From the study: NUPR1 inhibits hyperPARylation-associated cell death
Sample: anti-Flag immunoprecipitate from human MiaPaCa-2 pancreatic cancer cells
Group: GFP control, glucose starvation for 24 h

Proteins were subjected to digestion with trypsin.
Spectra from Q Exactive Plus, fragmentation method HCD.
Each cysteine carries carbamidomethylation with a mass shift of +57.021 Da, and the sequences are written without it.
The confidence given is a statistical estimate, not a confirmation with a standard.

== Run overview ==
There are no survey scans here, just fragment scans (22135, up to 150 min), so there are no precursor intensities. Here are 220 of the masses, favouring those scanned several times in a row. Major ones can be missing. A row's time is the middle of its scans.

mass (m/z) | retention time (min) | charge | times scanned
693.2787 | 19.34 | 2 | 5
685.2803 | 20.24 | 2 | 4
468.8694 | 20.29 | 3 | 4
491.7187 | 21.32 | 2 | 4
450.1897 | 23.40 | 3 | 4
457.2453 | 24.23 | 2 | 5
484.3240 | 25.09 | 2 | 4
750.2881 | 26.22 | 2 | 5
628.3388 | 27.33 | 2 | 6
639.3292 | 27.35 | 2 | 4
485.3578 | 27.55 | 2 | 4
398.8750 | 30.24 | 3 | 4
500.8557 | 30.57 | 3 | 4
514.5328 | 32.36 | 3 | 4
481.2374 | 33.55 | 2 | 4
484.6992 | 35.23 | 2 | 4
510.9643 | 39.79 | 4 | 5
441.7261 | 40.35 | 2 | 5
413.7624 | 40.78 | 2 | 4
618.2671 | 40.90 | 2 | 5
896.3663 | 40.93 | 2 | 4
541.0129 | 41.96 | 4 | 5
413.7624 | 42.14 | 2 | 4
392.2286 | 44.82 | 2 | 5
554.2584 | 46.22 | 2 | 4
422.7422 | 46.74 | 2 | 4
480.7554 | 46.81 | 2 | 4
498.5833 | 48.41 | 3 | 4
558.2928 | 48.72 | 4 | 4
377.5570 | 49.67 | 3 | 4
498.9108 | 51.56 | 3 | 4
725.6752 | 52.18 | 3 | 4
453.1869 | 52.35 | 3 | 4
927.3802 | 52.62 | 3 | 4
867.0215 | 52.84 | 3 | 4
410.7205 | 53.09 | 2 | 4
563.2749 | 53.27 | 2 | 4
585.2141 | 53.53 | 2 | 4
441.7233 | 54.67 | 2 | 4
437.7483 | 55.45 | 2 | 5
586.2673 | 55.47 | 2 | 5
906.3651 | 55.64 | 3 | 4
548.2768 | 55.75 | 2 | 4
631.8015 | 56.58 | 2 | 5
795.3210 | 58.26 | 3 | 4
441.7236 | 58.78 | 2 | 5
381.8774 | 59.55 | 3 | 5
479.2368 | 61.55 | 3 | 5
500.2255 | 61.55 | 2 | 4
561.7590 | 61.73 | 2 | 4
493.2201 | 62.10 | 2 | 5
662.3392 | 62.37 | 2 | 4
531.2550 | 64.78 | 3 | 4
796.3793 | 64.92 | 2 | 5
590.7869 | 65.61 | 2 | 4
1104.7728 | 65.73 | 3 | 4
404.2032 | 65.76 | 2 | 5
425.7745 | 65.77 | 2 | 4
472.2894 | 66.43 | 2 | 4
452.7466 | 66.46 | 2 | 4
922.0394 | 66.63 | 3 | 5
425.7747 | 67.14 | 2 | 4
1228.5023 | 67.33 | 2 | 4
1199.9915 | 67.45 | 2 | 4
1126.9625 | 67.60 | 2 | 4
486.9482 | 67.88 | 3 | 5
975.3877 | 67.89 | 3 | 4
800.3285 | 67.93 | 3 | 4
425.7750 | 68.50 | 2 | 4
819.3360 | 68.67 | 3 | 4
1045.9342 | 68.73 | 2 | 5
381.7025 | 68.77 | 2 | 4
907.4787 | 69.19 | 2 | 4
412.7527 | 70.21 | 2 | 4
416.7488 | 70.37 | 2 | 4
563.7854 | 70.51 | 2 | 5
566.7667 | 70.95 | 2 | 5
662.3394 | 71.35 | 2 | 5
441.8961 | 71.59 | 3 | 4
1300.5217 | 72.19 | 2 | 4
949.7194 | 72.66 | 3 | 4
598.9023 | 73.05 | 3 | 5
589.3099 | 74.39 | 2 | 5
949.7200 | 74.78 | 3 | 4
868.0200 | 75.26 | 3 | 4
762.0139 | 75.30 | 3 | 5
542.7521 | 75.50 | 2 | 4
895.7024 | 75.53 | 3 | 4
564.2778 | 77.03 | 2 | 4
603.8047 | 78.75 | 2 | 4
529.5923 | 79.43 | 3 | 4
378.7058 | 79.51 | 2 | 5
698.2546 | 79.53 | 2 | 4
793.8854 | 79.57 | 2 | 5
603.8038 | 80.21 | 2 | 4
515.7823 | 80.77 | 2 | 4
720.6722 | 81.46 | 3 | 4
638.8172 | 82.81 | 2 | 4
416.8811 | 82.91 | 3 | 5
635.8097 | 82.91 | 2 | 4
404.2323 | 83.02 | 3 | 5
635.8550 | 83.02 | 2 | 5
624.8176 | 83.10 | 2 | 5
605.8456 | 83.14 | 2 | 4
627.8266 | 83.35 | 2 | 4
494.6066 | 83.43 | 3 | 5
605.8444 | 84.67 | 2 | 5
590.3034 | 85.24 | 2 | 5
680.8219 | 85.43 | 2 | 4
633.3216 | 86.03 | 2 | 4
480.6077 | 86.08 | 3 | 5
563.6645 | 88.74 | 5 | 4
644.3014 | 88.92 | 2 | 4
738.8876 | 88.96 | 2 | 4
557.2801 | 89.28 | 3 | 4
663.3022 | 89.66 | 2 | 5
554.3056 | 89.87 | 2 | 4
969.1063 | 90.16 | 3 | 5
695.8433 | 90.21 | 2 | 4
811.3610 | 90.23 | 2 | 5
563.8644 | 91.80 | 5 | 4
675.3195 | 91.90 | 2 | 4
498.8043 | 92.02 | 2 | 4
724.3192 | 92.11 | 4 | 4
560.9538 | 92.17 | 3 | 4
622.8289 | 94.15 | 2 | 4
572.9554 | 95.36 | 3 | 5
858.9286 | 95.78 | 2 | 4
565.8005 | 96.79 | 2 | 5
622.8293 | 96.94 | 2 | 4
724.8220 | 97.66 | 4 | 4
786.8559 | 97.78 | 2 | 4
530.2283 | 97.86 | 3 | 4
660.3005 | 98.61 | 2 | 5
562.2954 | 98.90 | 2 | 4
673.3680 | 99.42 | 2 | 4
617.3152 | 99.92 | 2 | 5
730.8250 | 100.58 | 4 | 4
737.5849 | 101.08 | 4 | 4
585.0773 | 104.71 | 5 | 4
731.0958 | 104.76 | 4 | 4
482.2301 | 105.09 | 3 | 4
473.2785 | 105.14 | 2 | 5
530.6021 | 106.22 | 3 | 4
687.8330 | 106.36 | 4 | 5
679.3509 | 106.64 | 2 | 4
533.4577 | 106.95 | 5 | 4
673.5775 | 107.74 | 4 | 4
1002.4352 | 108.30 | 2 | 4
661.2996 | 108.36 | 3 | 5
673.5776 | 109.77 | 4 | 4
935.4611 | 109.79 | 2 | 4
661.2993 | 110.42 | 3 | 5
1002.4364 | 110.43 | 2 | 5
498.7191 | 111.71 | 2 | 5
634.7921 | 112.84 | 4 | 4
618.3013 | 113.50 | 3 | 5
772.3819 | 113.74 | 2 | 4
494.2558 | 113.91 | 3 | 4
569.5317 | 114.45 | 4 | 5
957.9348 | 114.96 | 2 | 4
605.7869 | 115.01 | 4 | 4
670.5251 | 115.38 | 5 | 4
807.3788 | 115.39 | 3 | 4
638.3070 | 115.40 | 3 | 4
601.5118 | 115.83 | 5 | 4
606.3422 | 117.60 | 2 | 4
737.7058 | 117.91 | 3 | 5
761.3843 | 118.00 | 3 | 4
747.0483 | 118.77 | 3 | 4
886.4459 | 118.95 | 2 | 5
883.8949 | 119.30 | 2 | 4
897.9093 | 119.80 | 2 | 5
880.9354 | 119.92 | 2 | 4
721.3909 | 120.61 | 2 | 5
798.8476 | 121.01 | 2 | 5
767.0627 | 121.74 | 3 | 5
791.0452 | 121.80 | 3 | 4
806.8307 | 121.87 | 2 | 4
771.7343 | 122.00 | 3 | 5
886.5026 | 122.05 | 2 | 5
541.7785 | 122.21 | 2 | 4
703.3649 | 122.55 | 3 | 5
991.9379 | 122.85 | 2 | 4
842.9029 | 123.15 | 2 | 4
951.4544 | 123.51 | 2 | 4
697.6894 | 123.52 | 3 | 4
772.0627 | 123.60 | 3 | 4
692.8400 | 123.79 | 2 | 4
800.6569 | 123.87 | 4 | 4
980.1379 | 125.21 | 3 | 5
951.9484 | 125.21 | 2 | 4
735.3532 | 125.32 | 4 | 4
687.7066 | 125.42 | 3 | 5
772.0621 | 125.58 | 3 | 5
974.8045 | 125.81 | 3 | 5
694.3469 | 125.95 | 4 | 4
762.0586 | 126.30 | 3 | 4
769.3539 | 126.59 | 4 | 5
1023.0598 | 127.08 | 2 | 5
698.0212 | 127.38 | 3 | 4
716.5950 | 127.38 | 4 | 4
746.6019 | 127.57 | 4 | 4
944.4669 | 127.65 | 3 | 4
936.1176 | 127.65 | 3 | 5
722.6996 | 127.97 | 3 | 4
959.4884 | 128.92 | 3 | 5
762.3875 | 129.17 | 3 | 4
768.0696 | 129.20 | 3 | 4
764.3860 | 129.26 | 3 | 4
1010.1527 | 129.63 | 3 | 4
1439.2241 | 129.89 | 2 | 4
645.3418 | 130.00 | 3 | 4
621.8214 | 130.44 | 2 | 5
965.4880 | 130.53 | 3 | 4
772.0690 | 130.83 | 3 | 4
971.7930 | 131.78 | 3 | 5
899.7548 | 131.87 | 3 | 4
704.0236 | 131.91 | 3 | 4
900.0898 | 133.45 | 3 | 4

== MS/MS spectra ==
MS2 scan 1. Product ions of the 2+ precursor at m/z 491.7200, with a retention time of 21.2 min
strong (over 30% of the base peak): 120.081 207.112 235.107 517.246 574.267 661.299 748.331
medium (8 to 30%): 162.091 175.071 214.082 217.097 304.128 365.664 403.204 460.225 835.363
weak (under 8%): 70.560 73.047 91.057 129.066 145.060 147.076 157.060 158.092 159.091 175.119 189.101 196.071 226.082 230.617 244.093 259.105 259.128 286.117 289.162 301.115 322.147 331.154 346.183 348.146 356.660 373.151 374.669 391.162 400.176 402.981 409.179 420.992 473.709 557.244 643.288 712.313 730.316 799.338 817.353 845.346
Ions assigned: 175.12 [y1+], 289.16 [y3+], 346.18 [y4+], 403.20 [y5+], 460.23 [y6+], 230.62 [y6++], 517.25 [y7+], 259.13 [y7++], 574.27 [y8+], 661.30 [y9+], 331.15 [y9++], 748.33 [y10+], 374.67 [y10++], 835.36 [y11+], 235.11 [b2+], 158.09 [y1-NH3+], 557.24 [y8-NH3+], 643.29 [y9-H2O+], 322.15 [y9-H2O++], 730.32 [y10-H2O+], 365.66 [y10-H2O++], 817.35 [y11-H2O+], 217.10 [b2-H2O+], 304.13 [b3-H2O+], 391.16 [b4-H2O+], 207.11 [a2+], 145.06 [SG internal], 147.08 [SS-CO internal], 157.06 [SS-H2O internal], 175.07 [SS internal], 259.11 [SGGG internal], 120.08 [imm F]
Possible identities:
1. FSSSGGGGGGGR: 99%

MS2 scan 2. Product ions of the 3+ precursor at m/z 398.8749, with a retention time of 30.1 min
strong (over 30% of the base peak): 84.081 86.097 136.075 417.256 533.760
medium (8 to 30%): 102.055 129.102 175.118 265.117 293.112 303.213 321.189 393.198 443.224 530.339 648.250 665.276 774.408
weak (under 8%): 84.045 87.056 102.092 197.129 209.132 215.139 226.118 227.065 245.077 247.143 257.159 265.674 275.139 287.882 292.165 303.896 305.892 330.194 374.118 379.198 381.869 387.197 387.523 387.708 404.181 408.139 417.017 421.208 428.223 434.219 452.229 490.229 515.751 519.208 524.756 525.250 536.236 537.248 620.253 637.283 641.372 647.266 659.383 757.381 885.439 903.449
Ions assigned: 175.12 [y1+], 303.21 [y2+], 417.26 [y3+], 209.13 [y3++], 530.34 [y4+], 265.67 [y4++], 659.38 [y5+], 330.19 [y5++], 774.41 [y6+], 387.71 [y6++], 903.45 [y7+], 452.23 [y7++], 533.76 [y8++], 292.17 [b2+], 421.21 [b3+], 536.24 [b4+], 665.28 [b5+], 257.16 [y4-NH3++], 641.37 [y5-H2O+], 321.19 [y5-H2O++], 757.38 [y6-NH3+], 379.20 [y6-NH3++], 885.44 [y7-H2O+], 443.22 [y7-H2O++], 524.76 [y8-H2O++], 525.25 [y8-NH3++], 275.14 [b2-NH3+], 404.18 [b3-NH3+], 519.21 [b4-NH3+], 647.27 [b5-H2O+], 648.25 [b5-NH3+], 637.28 [a5+], 393.20 [prec-NH3+++], 227.07 [ED-H2O internal], 245.08 [ED internal], 265.12 [YE-CO internal], 293.11 [YE internal], 374.12 [EDE internal], 408.14 [YED internal], 84.05 [imm E-H2O], 84.08 [imm K-NH3], 86.10 [imm L/I], 87.06 [imm N], 102.06 [imm E], 136.08 [imm Y]
Possible identities:
1. KYEDEINKR: 99%

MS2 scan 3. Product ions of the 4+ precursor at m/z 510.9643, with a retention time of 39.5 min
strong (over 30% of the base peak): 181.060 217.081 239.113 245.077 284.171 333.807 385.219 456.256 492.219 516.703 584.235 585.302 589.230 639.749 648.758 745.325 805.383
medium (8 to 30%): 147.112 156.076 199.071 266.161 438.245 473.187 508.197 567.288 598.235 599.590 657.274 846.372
Ions assigned: 147.11 [y1+], 284.17 [y2+], 385.22 [y3+], 456.26 [y4+], 585.30 [y5+], 745.33 [y6+], 846.37 [y7+], 599.59 [y14+++], 245.08 [b2+], 473.19 [b7++], 516.70 [b8++], 598.24 [b9++], 648.76 [b10++], 266.16 [y2-H2O+], 438.25 [y4-H2O+], 567.29 [y5-H2O+], 589.23 [b9-H2O++], 639.75 [b10-H2O++], 217.08 [a2+], 239.11 [TH internal]
Possible identities:
1. DEYERHN[Deamidated]SYTCEATHK: 90%

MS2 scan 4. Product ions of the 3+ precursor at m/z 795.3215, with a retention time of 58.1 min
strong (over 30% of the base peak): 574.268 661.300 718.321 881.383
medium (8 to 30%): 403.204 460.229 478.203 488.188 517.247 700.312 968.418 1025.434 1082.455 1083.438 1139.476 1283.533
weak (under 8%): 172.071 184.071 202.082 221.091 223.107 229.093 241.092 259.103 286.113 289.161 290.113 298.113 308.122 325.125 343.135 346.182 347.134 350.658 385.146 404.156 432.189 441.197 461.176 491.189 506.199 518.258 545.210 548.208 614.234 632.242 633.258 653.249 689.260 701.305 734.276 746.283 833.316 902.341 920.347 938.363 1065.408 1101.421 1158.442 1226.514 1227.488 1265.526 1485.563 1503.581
Ions assigned: 289.16 [y3+], 346.18 [y4+], 403.20 [y5+], 460.23 [y6+], 517.25 [y7+], 574.27 [y8+], 661.30 [y9+], 718.32 [y10+], 881.38 [y11+], 441.20 [y11++], 968.42 [y12+], 1025.43 [y13+], 1082.46 [y14+], 1139.48 [y15+], 1226.51 [y16+], 1283.53 [y17+], 172.07 [b3+], 229.09 [b4+], 286.11 [b5+], 343.14 [b6+], 506.20 [b7+], 938.36 [b13+], 1101.42 [b14+], 1158.44 [b15+], 1503.58 [b20+], 700.31 [y10-H2O+], 350.66 [y10-H2O++], 432.19 [y11-H2O++], 1265.53 [y17-H2O+], 633.26 [y17-H2O++], 325.13 [b6-H2O+], 488.19 [b7-H2O+], 545.21 [b8-H2O+], 632.24 [b9-H2O+], 689.26 [b10-H2O+], 746.28 [b11-H2O+], 833.32 [b12-H2O+], 920.35 [b13-H2O+], 1485.56 [b20-H2O+], 478.20 [a7+], 184.07 [GSG-H2O internal], 202.08 [GSG internal], 221.09 [GY internal], 259.10 [GSGG internal], 290.11 [YGS-H2O internal], 308.12 [YGS internal]
Possible identities:
1. GGGGGGYGSGGSSYGSGGGSYGSGGGGGGGR: 99%

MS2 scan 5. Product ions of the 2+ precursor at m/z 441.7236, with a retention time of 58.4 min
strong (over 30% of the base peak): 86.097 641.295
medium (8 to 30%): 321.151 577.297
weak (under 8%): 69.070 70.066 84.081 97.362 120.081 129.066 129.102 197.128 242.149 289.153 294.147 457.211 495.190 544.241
Ions assigned: 294.15 [y2+], 457.21 [y3+], 544.24 [y4+], 641.30 [y5+], 321.15 [y5++], 129.07 [b2+], 242.15 [b3+], 129.10 [y1-H2O+], 577.30 [y5-CH4SO+], 289.15 [y5-CH4SO++], 495.19 [PSYM[Oxidation] internal], 70.07 [imm P], 84.08 [imm K-NH3], 86.10 [imm L/I]
Possible identities:
1. GAIPSYM[Oxidation]K: 99%

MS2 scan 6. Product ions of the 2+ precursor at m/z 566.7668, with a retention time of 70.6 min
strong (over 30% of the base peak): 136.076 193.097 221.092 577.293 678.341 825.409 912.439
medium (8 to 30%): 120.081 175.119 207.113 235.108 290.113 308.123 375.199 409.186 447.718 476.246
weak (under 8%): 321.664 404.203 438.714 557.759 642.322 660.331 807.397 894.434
Ions assigned: 175.12 [y1+], 375.20 [y3+], 476.25 [y4+], 577.29 [y5+], 678.34 [y6+], 825.41 [y7+], 912.44 [y8+], 221.09 [b2+], 308.12 [b3+], 660.33 [y6-H2O+], 807.40 [y7-H2O+], 404.20 [y7-H2O++], 894.43 [y8-H2O+], 447.72 [y8-H2O++], 290.11 [b3-H2O+], 193.10 [a2+], 557.76 [prec-H2O++], 207.11 [SF-CO internal], 235.11 [SF internal], 120.08 [imm F], 136.08 [imm Y]
Possible identities:
1. GYSFTTTAER: 99%

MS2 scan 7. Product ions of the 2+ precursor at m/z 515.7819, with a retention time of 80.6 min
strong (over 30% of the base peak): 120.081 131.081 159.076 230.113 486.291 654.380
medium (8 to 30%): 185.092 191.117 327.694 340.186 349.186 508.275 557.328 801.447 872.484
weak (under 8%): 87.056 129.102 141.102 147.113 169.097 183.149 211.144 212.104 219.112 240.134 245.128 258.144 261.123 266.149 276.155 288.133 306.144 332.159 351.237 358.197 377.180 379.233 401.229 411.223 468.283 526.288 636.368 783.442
Ions assigned: 147.11 [y1+], 276.16 [y2+], 486.29 [y4+], 557.33 [y5+], 654.38 [y6+], 327.69 [y6++], 801.45 [y7+], 401.23 [y7++], 872.48 [y8+], 159.08 [b2+], 230.11 [b3+], 377.18 [b4+], 129.10 [y1-H2O+], 258.14 [y2-H2O+], 468.28 [y4-H2O+], 636.37 [y6-H2O+], 783.44 [y7-H2O+], 212.10 [b3-H2O+], 131.08 [a2+], 349.19 [a4+], 141.10 [PA-CO internal], 169.10 [PA internal], 183.15 [PI-CO internal], 191.12 [AF-CO internal], 211.14 [PI internal], 219.11 [AF internal], 245.13 [FP internal], 266.15 [PAP internal], 340.19 [PIE internal], 379.23 [PAPI internal], 411.22 [APIE internal], 508.28 [PAPIE internal], 120.08 [imm F]
Possible identities:
1. SAAFPAPIEK: 99%

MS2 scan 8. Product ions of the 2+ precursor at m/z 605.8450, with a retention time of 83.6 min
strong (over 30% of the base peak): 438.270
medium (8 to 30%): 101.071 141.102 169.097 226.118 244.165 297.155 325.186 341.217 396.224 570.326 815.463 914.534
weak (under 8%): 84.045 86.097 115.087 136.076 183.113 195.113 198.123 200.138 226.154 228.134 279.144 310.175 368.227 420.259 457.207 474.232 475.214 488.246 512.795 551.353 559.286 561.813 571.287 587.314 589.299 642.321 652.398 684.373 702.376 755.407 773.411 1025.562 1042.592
Ions assigned: 244.17 [y2+], 341.22 [y3+], 438.27 [y4+], 551.35 [y5+], 652.40 [y6+], 815.46 [y7+], 914.53 [y8+], 1042.59 [y9+], 570.33 [y10++], 169.10 [b2+], 297.16 [b3+], 396.22 [b4+], 559.29 [b5+], 773.41 [b7+], 226.15 [y2-H2O+], 420.26 [y4-H2O+], 1025.56 [y9-NH3+], 512.80 [y9-H2O++], 561.81 [y10-NH3++], 279.14 [b3-H2O+], 642.32 [b6-H2O+], 755.41 [b7-H2O+], 141.10 [a2+], 368.23 [a4+], 195.11 [PP internal], 198.12 [PQ-CO internal], 200.14 [QV-CO internal], 226.12 [PQ internal], 228.13 [QV internal], 325.19 [PQV internal], 488.25 [PQVY internal], 589.30 [PQVYT internal], 702.38 [PQVYTI internal], 84.05 [imm Q-NH3], 86.10 [imm L/I], 101.07 [imm Q], 136.08 [imm Y]
Possible identities:
1. APQVYTIPPPK: 99%

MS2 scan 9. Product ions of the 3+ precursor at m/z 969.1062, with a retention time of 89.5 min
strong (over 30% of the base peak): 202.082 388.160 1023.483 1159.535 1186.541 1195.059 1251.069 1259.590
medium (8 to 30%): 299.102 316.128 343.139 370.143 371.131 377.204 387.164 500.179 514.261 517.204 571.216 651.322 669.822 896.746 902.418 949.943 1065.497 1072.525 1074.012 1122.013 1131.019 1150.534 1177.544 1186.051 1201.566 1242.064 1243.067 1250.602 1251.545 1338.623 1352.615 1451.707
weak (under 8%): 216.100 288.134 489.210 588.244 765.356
Ions assigned: 377.20 [y3+], 514.26 [y4+], 651.32 [y5+], 765.36 [y6+], 902.42 [y7+], 1072.53 [y9+], 1201.57 [y10+], 1338.62 [y11+], 669.82 [y11++], 1451.71 [y12+], 949.94 [y16++], 1023.48 [y17++], 1074.01 [y18++], 1131.02 [y19++], 1159.54 [y20++], 1195.06 [y21++], 1259.59 [y22++], 1352.62 [y23++], 202.08 [b2+], 388.16 [b3+], 517.20 [b4+], 588.24 [b5+], 1065.50 [y18-NH3++], 1122.01 [y19-H2O++], 1150.53 [y20-H2O++], 1186.05 [y21-H2O++], 1186.54 [y21-NH3++], 1251.07 [y22-NH3++], 371.13 [b3-NH3+], 500.18 [b4-NH3+], 571.22 [b5-NH3+], 489.21 [a4+], 288.13 [WE-CO internal], 316.13 [WE internal], 387.16 [WEA internal]
Possible identities:
1. SNWEAGNTFTCSVLHEGLHNHHTEK: 99%

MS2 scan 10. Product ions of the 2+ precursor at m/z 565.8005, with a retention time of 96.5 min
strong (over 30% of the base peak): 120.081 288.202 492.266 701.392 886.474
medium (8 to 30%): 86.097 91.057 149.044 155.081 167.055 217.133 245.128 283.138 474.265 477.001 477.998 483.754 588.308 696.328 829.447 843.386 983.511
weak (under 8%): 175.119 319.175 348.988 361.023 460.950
Ions assigned: 175.12 [y1+], 288.20 [y2+], 474.27 [y4+], 588.31 [y5+], 701.39 [y6+], 829.45 [y7+], 886.47 [y8+], 492.27 [y9++], 245.13 [b2+], 483.75 [y9-NH3++], 217.13 [a2+], 155.08 [PG internal], 283.14 [PGQ internal], 86.10 [imm L/I], 120.08 [imm F]
Possible identities:
1. FPGQLNADLR: 99%

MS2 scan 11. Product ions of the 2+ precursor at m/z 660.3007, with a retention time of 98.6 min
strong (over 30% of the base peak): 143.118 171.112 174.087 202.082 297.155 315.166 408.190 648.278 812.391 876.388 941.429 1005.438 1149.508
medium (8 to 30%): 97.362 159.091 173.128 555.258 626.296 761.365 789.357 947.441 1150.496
Ions assigned: 408.19 [y3+], 555.26 [y4+], 626.30 [y5+], 789.36 [y6+], 876.39 [y7+], 1005.44 [y8+], 202.08 [b2+], 315.17 [b3+], 812.39 [y7-CH4SO+], 941.43 [y8-CH4SO+], 297.16 [b3-H2O+], 174.09 [a2+]
Possible identities:
1. NSLESYAFNM[Oxidation]K: 99%

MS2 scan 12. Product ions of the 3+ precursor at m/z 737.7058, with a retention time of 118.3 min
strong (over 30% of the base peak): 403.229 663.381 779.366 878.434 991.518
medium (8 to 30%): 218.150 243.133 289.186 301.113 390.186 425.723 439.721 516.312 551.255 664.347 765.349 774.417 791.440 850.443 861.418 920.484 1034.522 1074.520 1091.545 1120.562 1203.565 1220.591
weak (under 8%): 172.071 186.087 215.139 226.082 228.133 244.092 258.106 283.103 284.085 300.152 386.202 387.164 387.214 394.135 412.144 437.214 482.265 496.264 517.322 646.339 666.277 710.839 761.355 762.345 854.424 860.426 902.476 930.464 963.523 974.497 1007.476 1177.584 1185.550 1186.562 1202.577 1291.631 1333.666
Ions assigned: 218.15 [y2+], 289.19 [y3+], 403.23 [y4+], 516.31 [y5+], 663.38 [y6+], 791.44 [y7+], 920.48 [y8+], 1034.52 [y9+], 1091.55 [y10+], 1220.59 [y11+], 1333.67 [y12+], 300.15 [b3+], 437.21 [b4+], 551.26 [b5+], 779.37 [b7+], 390.19 [b7++], 878.43 [b8+], 439.72 [b8++], 991.52 [b9+], 496.26 [b9++], 1120.56 [b10+], 1177.58 [b11+], 1291.63 [b12+], 710.84 [b13++], 386.20 [y4-NH3+], 774.42 [y7-NH3+], 902.48 [y8-H2O+], 1074.52 [y10-NH3+], 1202.58 [y11-H2O+], 1203.57 [y11-NH3+], 761.36 [b7-H2O+], 762.35 [b7-NH3+], 860.43 [b8-H2O+], 974.50 [b9-NH3+], 850.44 [a8+], 963.52 [a9+], 172.07 [GN internal], 186.09 [NA internal], 215.14 [LE-CO internal], 226.08 [NE-H2O internal], 228.13 [NI internal], 243.13 [LE internal], 244.09 [NE internal], 258.11 [EQ internal], 283.10 [EGN-H2O internal], 301.11 [EGN internal]
Possible identities:
1. LGEHNIDVLEGNEQFINAAK: 99%

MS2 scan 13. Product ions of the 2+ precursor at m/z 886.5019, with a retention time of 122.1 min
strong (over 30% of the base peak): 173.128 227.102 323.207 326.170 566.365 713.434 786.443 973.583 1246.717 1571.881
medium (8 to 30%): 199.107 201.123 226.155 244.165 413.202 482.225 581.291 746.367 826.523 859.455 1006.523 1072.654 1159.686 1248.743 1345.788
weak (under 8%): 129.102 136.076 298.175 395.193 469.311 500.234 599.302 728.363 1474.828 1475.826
Ions assigned: 244.17 [y2+], 469.31 [y4+], 566.37 [y5+], 713.43 [y6+], 826.52 [y7+], 973.58 [y8+], 1072.65 [y9+], 1159.69 [y10+], 1246.72 [y11+], 1345.79 [y12+], 1474.83 [y13+], 1571.88 [y14+], 786.44 [y14++], 201.12 [b2+], 298.18 [b3+], 129.10 [y1-H2O+], 226.16 [y2-H2O+], 173.13 [a2+], 199.11 [PE-CO internal], 227.10 [PE internal], 323.21 [PPK internal], 326.17 [VPE internal], 413.20 [PEVS internal], 500.23 [PEVSS internal], 599.30 [PEVSSV internal], 1475.83 [y13+ isotope]
Possible identities:
1. TVPEVSSVFIFPPKPK: 99%

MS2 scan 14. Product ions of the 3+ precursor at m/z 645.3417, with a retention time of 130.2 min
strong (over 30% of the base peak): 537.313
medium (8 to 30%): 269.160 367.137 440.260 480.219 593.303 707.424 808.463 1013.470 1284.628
Ions assigned: 440.26 [y4+], 537.31 [y5+], 269.16 [y5++], 707.42 [y7+], 808.46 [y8+], 367.14 [b3+], 480.22 [b4+], 593.30 [b5+], 1013.47 [b9+], 1284.63 [b12+]
Possible identities:
1. DNHLLGTFDLTGIPPAPR: 99%

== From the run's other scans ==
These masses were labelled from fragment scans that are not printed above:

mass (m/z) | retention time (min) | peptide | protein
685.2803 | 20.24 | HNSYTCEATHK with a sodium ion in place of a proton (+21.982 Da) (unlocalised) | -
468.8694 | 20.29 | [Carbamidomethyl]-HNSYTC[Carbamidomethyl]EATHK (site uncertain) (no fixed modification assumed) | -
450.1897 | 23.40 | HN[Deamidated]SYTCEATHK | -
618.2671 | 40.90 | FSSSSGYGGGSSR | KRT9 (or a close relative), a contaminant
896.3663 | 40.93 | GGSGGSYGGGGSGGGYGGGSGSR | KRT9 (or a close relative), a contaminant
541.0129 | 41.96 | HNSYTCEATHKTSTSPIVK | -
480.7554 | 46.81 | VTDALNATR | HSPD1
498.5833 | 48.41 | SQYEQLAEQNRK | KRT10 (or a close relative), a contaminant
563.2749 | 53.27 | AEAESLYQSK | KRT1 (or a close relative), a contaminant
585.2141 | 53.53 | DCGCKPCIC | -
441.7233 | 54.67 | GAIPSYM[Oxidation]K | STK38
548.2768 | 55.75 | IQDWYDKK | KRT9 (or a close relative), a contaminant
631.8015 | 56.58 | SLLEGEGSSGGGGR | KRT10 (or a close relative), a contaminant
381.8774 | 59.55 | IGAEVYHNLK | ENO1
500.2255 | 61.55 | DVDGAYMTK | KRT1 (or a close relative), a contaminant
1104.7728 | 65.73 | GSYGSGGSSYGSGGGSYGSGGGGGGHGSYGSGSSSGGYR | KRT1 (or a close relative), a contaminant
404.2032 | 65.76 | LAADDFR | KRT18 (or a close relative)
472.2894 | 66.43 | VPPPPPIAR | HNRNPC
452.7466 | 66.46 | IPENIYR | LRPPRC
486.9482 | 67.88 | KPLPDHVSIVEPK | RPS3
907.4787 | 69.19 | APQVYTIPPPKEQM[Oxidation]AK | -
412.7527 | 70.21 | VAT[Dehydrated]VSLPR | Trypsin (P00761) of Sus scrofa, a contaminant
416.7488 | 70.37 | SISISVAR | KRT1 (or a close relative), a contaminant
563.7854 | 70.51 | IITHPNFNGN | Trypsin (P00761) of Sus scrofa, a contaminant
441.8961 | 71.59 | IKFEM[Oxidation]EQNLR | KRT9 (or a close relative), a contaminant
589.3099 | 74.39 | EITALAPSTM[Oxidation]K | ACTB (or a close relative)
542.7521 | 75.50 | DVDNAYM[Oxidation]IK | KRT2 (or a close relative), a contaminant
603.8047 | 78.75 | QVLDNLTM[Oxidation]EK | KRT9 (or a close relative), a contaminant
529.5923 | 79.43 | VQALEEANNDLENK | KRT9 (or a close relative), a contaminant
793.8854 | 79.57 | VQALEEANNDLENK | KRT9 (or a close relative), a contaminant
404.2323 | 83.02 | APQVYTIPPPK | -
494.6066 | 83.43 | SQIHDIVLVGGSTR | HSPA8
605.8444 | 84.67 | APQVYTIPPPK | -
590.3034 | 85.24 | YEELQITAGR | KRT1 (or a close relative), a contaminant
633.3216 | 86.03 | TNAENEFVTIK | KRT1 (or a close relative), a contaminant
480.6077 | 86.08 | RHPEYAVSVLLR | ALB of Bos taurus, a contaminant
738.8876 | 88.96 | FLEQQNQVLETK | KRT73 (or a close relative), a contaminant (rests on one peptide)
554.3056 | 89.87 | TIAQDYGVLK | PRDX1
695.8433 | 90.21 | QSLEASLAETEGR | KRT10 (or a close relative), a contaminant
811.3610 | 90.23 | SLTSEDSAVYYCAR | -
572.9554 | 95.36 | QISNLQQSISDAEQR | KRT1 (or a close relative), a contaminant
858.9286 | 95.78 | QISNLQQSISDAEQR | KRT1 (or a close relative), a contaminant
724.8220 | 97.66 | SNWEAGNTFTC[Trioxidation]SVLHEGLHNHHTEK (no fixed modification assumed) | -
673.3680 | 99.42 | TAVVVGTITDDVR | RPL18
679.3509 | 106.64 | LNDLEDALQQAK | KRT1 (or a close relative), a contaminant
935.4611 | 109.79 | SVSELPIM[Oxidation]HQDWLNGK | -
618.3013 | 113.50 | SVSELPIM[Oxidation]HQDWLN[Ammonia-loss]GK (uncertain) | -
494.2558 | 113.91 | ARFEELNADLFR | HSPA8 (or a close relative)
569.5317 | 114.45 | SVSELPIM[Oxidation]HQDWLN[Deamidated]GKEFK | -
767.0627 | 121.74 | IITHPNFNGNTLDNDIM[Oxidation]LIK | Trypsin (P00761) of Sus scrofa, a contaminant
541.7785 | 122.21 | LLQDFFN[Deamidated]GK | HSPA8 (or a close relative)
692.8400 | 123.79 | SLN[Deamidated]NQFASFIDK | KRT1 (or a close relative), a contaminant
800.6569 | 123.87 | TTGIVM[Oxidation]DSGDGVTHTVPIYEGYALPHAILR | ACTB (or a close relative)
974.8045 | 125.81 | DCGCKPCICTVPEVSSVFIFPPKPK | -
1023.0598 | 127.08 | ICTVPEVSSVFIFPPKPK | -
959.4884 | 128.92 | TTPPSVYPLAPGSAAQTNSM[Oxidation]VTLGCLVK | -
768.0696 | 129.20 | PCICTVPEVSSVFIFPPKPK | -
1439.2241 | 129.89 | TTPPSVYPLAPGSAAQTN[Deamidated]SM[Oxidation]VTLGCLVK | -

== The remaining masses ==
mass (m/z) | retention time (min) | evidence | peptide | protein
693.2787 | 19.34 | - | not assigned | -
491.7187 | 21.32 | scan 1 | FSSSGGGGGGGR | KRT9 (or a close relative), a contaminant
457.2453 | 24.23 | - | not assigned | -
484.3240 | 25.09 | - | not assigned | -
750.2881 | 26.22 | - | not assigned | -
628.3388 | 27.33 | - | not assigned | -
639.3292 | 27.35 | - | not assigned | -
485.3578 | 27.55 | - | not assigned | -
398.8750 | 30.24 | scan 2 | KYEDEINKR | KRT8 (or a close relative)
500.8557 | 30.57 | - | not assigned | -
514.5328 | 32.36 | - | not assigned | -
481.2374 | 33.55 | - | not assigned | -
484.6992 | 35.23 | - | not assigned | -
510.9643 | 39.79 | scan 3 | DEYERHN[Deamidated]SYTCEATHK | -
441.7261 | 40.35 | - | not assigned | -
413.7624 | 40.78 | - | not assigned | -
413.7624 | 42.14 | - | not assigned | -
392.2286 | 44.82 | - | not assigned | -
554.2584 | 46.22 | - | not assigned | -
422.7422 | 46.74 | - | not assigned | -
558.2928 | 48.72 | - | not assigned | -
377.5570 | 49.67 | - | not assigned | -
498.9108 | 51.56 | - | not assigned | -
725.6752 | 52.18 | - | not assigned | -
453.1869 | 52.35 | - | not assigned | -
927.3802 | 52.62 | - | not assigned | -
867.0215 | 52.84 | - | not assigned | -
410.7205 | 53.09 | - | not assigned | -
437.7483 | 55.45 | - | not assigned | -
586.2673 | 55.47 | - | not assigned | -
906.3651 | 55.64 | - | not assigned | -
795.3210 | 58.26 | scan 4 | GGGGGGYGSGGSSYGSGGGSYGSGGGGGGGR | KRT1 (or a close relative), a contaminant
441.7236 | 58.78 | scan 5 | GAIPSYM[Oxidation]K | STK38
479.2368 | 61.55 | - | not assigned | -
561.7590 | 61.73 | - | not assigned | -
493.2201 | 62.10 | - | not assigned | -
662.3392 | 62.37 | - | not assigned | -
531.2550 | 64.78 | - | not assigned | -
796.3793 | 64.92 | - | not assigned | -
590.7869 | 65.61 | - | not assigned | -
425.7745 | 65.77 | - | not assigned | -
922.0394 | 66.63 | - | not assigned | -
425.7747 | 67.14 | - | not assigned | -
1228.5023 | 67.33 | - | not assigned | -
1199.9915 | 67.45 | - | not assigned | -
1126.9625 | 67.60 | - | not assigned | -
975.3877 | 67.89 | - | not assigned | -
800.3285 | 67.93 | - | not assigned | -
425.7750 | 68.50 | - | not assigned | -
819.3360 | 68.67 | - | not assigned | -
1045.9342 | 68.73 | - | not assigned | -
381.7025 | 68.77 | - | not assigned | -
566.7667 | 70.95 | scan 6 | GYSFTTTAER | ACTB (or a close relative)
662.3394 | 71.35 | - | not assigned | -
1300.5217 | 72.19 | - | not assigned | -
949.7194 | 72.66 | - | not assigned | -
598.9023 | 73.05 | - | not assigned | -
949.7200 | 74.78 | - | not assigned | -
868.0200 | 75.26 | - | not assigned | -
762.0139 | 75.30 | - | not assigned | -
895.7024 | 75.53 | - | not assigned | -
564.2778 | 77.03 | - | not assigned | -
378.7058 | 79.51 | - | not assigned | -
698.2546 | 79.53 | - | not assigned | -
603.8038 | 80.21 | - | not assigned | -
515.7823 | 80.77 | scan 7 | SAAFPAPIEK | -
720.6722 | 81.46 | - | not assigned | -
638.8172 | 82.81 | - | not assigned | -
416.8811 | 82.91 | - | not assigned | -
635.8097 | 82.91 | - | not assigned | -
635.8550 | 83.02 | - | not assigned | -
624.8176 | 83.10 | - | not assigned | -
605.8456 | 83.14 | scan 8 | APQVYTIPPPK | -
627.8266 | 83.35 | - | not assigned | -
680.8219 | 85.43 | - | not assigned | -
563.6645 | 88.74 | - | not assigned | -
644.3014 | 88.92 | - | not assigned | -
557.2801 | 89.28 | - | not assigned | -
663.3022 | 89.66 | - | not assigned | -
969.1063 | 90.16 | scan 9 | SNWEAGNTFTCSVLHEGLHNHHTEK | -
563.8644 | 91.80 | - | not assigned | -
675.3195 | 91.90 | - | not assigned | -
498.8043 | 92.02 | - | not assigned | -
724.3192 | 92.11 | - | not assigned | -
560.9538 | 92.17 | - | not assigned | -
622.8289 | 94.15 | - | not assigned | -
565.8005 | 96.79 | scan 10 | FPGQLNADLR | TUBB4B (or a close relative)
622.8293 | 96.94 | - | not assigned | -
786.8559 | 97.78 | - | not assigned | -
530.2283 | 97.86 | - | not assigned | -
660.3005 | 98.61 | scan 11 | NSLESYAFNM[Oxidation]K | HSPA8
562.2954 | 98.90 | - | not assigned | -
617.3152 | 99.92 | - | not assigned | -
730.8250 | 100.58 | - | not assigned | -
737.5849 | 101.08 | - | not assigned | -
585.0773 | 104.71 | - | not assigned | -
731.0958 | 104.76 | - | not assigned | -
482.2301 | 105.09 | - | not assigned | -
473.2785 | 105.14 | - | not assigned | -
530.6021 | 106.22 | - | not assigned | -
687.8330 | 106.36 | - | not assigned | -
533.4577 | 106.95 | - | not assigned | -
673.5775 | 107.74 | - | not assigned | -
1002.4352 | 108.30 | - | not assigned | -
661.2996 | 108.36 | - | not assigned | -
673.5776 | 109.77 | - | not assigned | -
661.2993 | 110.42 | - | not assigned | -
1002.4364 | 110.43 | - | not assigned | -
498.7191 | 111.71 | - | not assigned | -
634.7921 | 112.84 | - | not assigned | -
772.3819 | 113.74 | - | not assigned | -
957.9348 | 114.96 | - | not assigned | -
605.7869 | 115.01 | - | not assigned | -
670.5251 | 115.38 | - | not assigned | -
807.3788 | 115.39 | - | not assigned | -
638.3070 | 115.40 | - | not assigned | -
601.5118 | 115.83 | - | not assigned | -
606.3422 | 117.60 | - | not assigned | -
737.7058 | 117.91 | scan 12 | LGEHNIDVLEGNEQFINAAK | Trypsin (P00761) of Sus scrofa, a contaminant
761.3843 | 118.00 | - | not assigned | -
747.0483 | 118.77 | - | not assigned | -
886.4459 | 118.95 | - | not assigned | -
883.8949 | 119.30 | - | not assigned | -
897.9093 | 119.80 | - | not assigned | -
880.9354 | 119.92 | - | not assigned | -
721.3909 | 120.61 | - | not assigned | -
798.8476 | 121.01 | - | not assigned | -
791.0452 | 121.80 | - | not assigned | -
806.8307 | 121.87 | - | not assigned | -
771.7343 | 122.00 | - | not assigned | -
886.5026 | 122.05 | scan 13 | TVPEVSSVFIFPPKPK | -
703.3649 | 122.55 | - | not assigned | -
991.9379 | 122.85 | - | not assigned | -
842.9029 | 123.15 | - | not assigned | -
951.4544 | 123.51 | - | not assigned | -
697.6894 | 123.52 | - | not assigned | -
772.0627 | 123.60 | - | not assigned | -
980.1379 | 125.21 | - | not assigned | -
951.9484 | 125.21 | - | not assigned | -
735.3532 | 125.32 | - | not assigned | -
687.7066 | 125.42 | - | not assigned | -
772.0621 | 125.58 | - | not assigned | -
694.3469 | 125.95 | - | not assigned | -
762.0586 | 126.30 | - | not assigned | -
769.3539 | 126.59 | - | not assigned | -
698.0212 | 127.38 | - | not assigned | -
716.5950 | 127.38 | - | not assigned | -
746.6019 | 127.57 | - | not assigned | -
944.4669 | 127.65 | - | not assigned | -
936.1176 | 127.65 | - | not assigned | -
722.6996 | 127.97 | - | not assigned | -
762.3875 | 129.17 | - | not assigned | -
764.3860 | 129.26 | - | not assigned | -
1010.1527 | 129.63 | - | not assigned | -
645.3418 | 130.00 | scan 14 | DNHLLGTFDLTGIPPAPR | HSPA5
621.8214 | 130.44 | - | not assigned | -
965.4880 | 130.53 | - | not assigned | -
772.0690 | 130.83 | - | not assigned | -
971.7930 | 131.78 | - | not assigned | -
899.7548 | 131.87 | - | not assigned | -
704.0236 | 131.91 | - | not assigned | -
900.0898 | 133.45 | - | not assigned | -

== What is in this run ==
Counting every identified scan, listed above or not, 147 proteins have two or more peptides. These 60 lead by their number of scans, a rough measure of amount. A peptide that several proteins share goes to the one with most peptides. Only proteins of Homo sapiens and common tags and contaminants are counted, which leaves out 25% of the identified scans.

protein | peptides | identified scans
Keratin, type II cytoskeletal 1 (KRT1, P04264), a common contaminant | 33 | 107
Keratin, type I cytoskeletal 9 (KRT9, P35527), a common contaminant | 26 | 90
Keratin, type I cytoskeletal 10 (KRT10, P13645), a common contaminant | 27 | 75
Trypsin (P00761, Sus scrofa), a common contaminant | 6 | 73
Leucine-rich PPR motif-containing protein, mitochondrial (LRPPRC, P42704) | 51 | 71
Actin, cytoplasmic 1 (ACTB, P60709) (or a close relative) | 18 | 59
Heat shock cognate 71 kDa protein (HSPA8, P11142) | 28 | 58
Serine/threonine-protein kinase 38 (STK38, Q15208) | 22 | 58
Immunoglobulin kappa variable 2D-26 (IGKV2D-26, A0A0A0MRZ7) (or a close relative) | 5 | 49
Keratin, type II cytoskeletal 2 epidermal (KRT2, P35908), a common contaminant | 29 | 44
Endoplasmic reticulum chaperone BiP (HSPA5, P11021) | 22 | 31
Nucleolin (NCL, P19338) | 21 | 30
Vimentin (VIM, P08670) | 20 | 24
Stress-70 protein, mitochondrial (HSPA9, P38646) | 16 | 24
Kinesin-like protein KIF11 (KIF11, P52732) | 21 | 21
Keratin, type II cytoskeletal 5 (KRT5, P13647), a common contaminant | 14 | 21
Keratin, type II cytoskeletal 8 (KRT8, P05787) | 12 | 21
Albumin (ALB, P02769, Bos taurus), a common contaminant | 16 | 19
Peroxiredoxin-1 (PRDX1, Q06830) | 10 | 17
Keratin, type I cytoskeletal 14 (KRT14, P02533), a common contaminant | 12 | 16
Tubulin alpha-1A chain (TUBA1A, Q71U36) (or a close relative) | 11 | 16
Neuroblast differentiation-associated protein AHNAK (AHNAK, Q09666) | 13 | 13
Protein arginine N-methyltransferase 5 (PRMT5, O14744) | 11 | 13
Elongation factor 1-alpha 1 (EEF1A1, P68104) (or a close relative) | 8 | 13
E3 ubiquitin-protein ligase TRIM21 (TRIM21, P19474) | 11 | 12
Keratin, type I cytoskeletal 18 (KRT18, P05783) | 4 | 12
Heterogeneous nuclear ribonucleoprotein L (HNRNPL, P14866) | 10 | 11
Large ribosomal subunit protein eL8 (RPL7A, P62424) | 8 | 11
Small ribosomal subunit protein uS3 (RPS3, P23396) | 7 | 11
Small ribosomal subunit protein eS4, X isoform (RPS4X, P62701) | 6 | 11
Tubulin beta-4B chain (TUBB4B, P68371) (or a close relative) | 5 | 11
Keratin, type II cytoskeletal 6A (KRT6A, P02538) (or a close relative), a common contaminant | 10 | 10
Large ribosomal subunit protein uL30 (RPL7, P18124) | 7 | 10
Polyadenylate-binding protein 1 (PABPC1, P11940) | 9 | 9
Heterogeneous nuclear ribonucleoprotein Q (SYNCRIP, O60506) | 8 | 9
Heat shock 70 kDa protein 1A (HSPA1A, P0DMV8) | 8 | 9
Small ribosomal subunit protein eS1 (RPS3A, P61247) | 8 | 9
Large ribosomal subunit protein uL3 (RPL3, P39023) | 7 | 9
Hornerin (HRNR, Q86YZ3), a common contaminant | 7 | 9
Heterogeneous nuclear ribonucleoprotein U (HNRNPU, Q00839) | 7 | 8
Heterogeneous nuclear ribonucleoprotein K (HNRNPK, P61978) | 7 | 8
Pyruvate kinase PKM (PKM, P14618) | 7 | 8
Small ribosomal subunit protein eS8 (RPS8, P62241) | 6 | 8
Elongation factor 2 (EEF2, P13639) | 7 | 7
SRA stem-loop-interacting RNA-binding protein, mitochondrial (SLIRP, Q9GZT3) | 6 | 7
Polypyrimidine tract-binding protein 1 (PTBP1, P26599) | 6 | 7
Large ribosomal subunit protein eL13 (RPL13, P26373) | 6 | 7
Small ribosomal subunit protein uS17 (RPS11, P62280) | 6 | 7
Small ribosomal subunit protein uS5 (RPS2, P15880) | 6 | 7
Large ribosomal subunit protein uL10 (RPLP0, P05388) (or a close relative) | 5 | 7
Large ribosomal subunit protein uL4 (RPL4, P36578) | 5 | 7
Keratin, type II cytoskeletal 4 (KRT4, P19013), a common contaminant | 6 | 6
Elongation factor 1-gamma (EEF1G, P26641) | 6 | 6
Large ribosomal subunit protein uL2 (RPL8, P62917) | 5 | 6
Large ribosomal subunit protein uL11 (RPL12, P30050) | 5 | 6
Small ribosomal subunit protein uS9 (RPS16, P62249) | 5 | 6
Large ribosomal subunit protein uL1 (RPL10A, P62906) | 4 | 6
Large ribosomal subunit protein eL18 (RPL18, Q07020) | 4 | 6
Small ribosomal subunit protein eS6 (RPS6, P62753) | 4 | 6
Large ribosomal subunit protein eL33 (RPL35A, P18077) | 4 | 6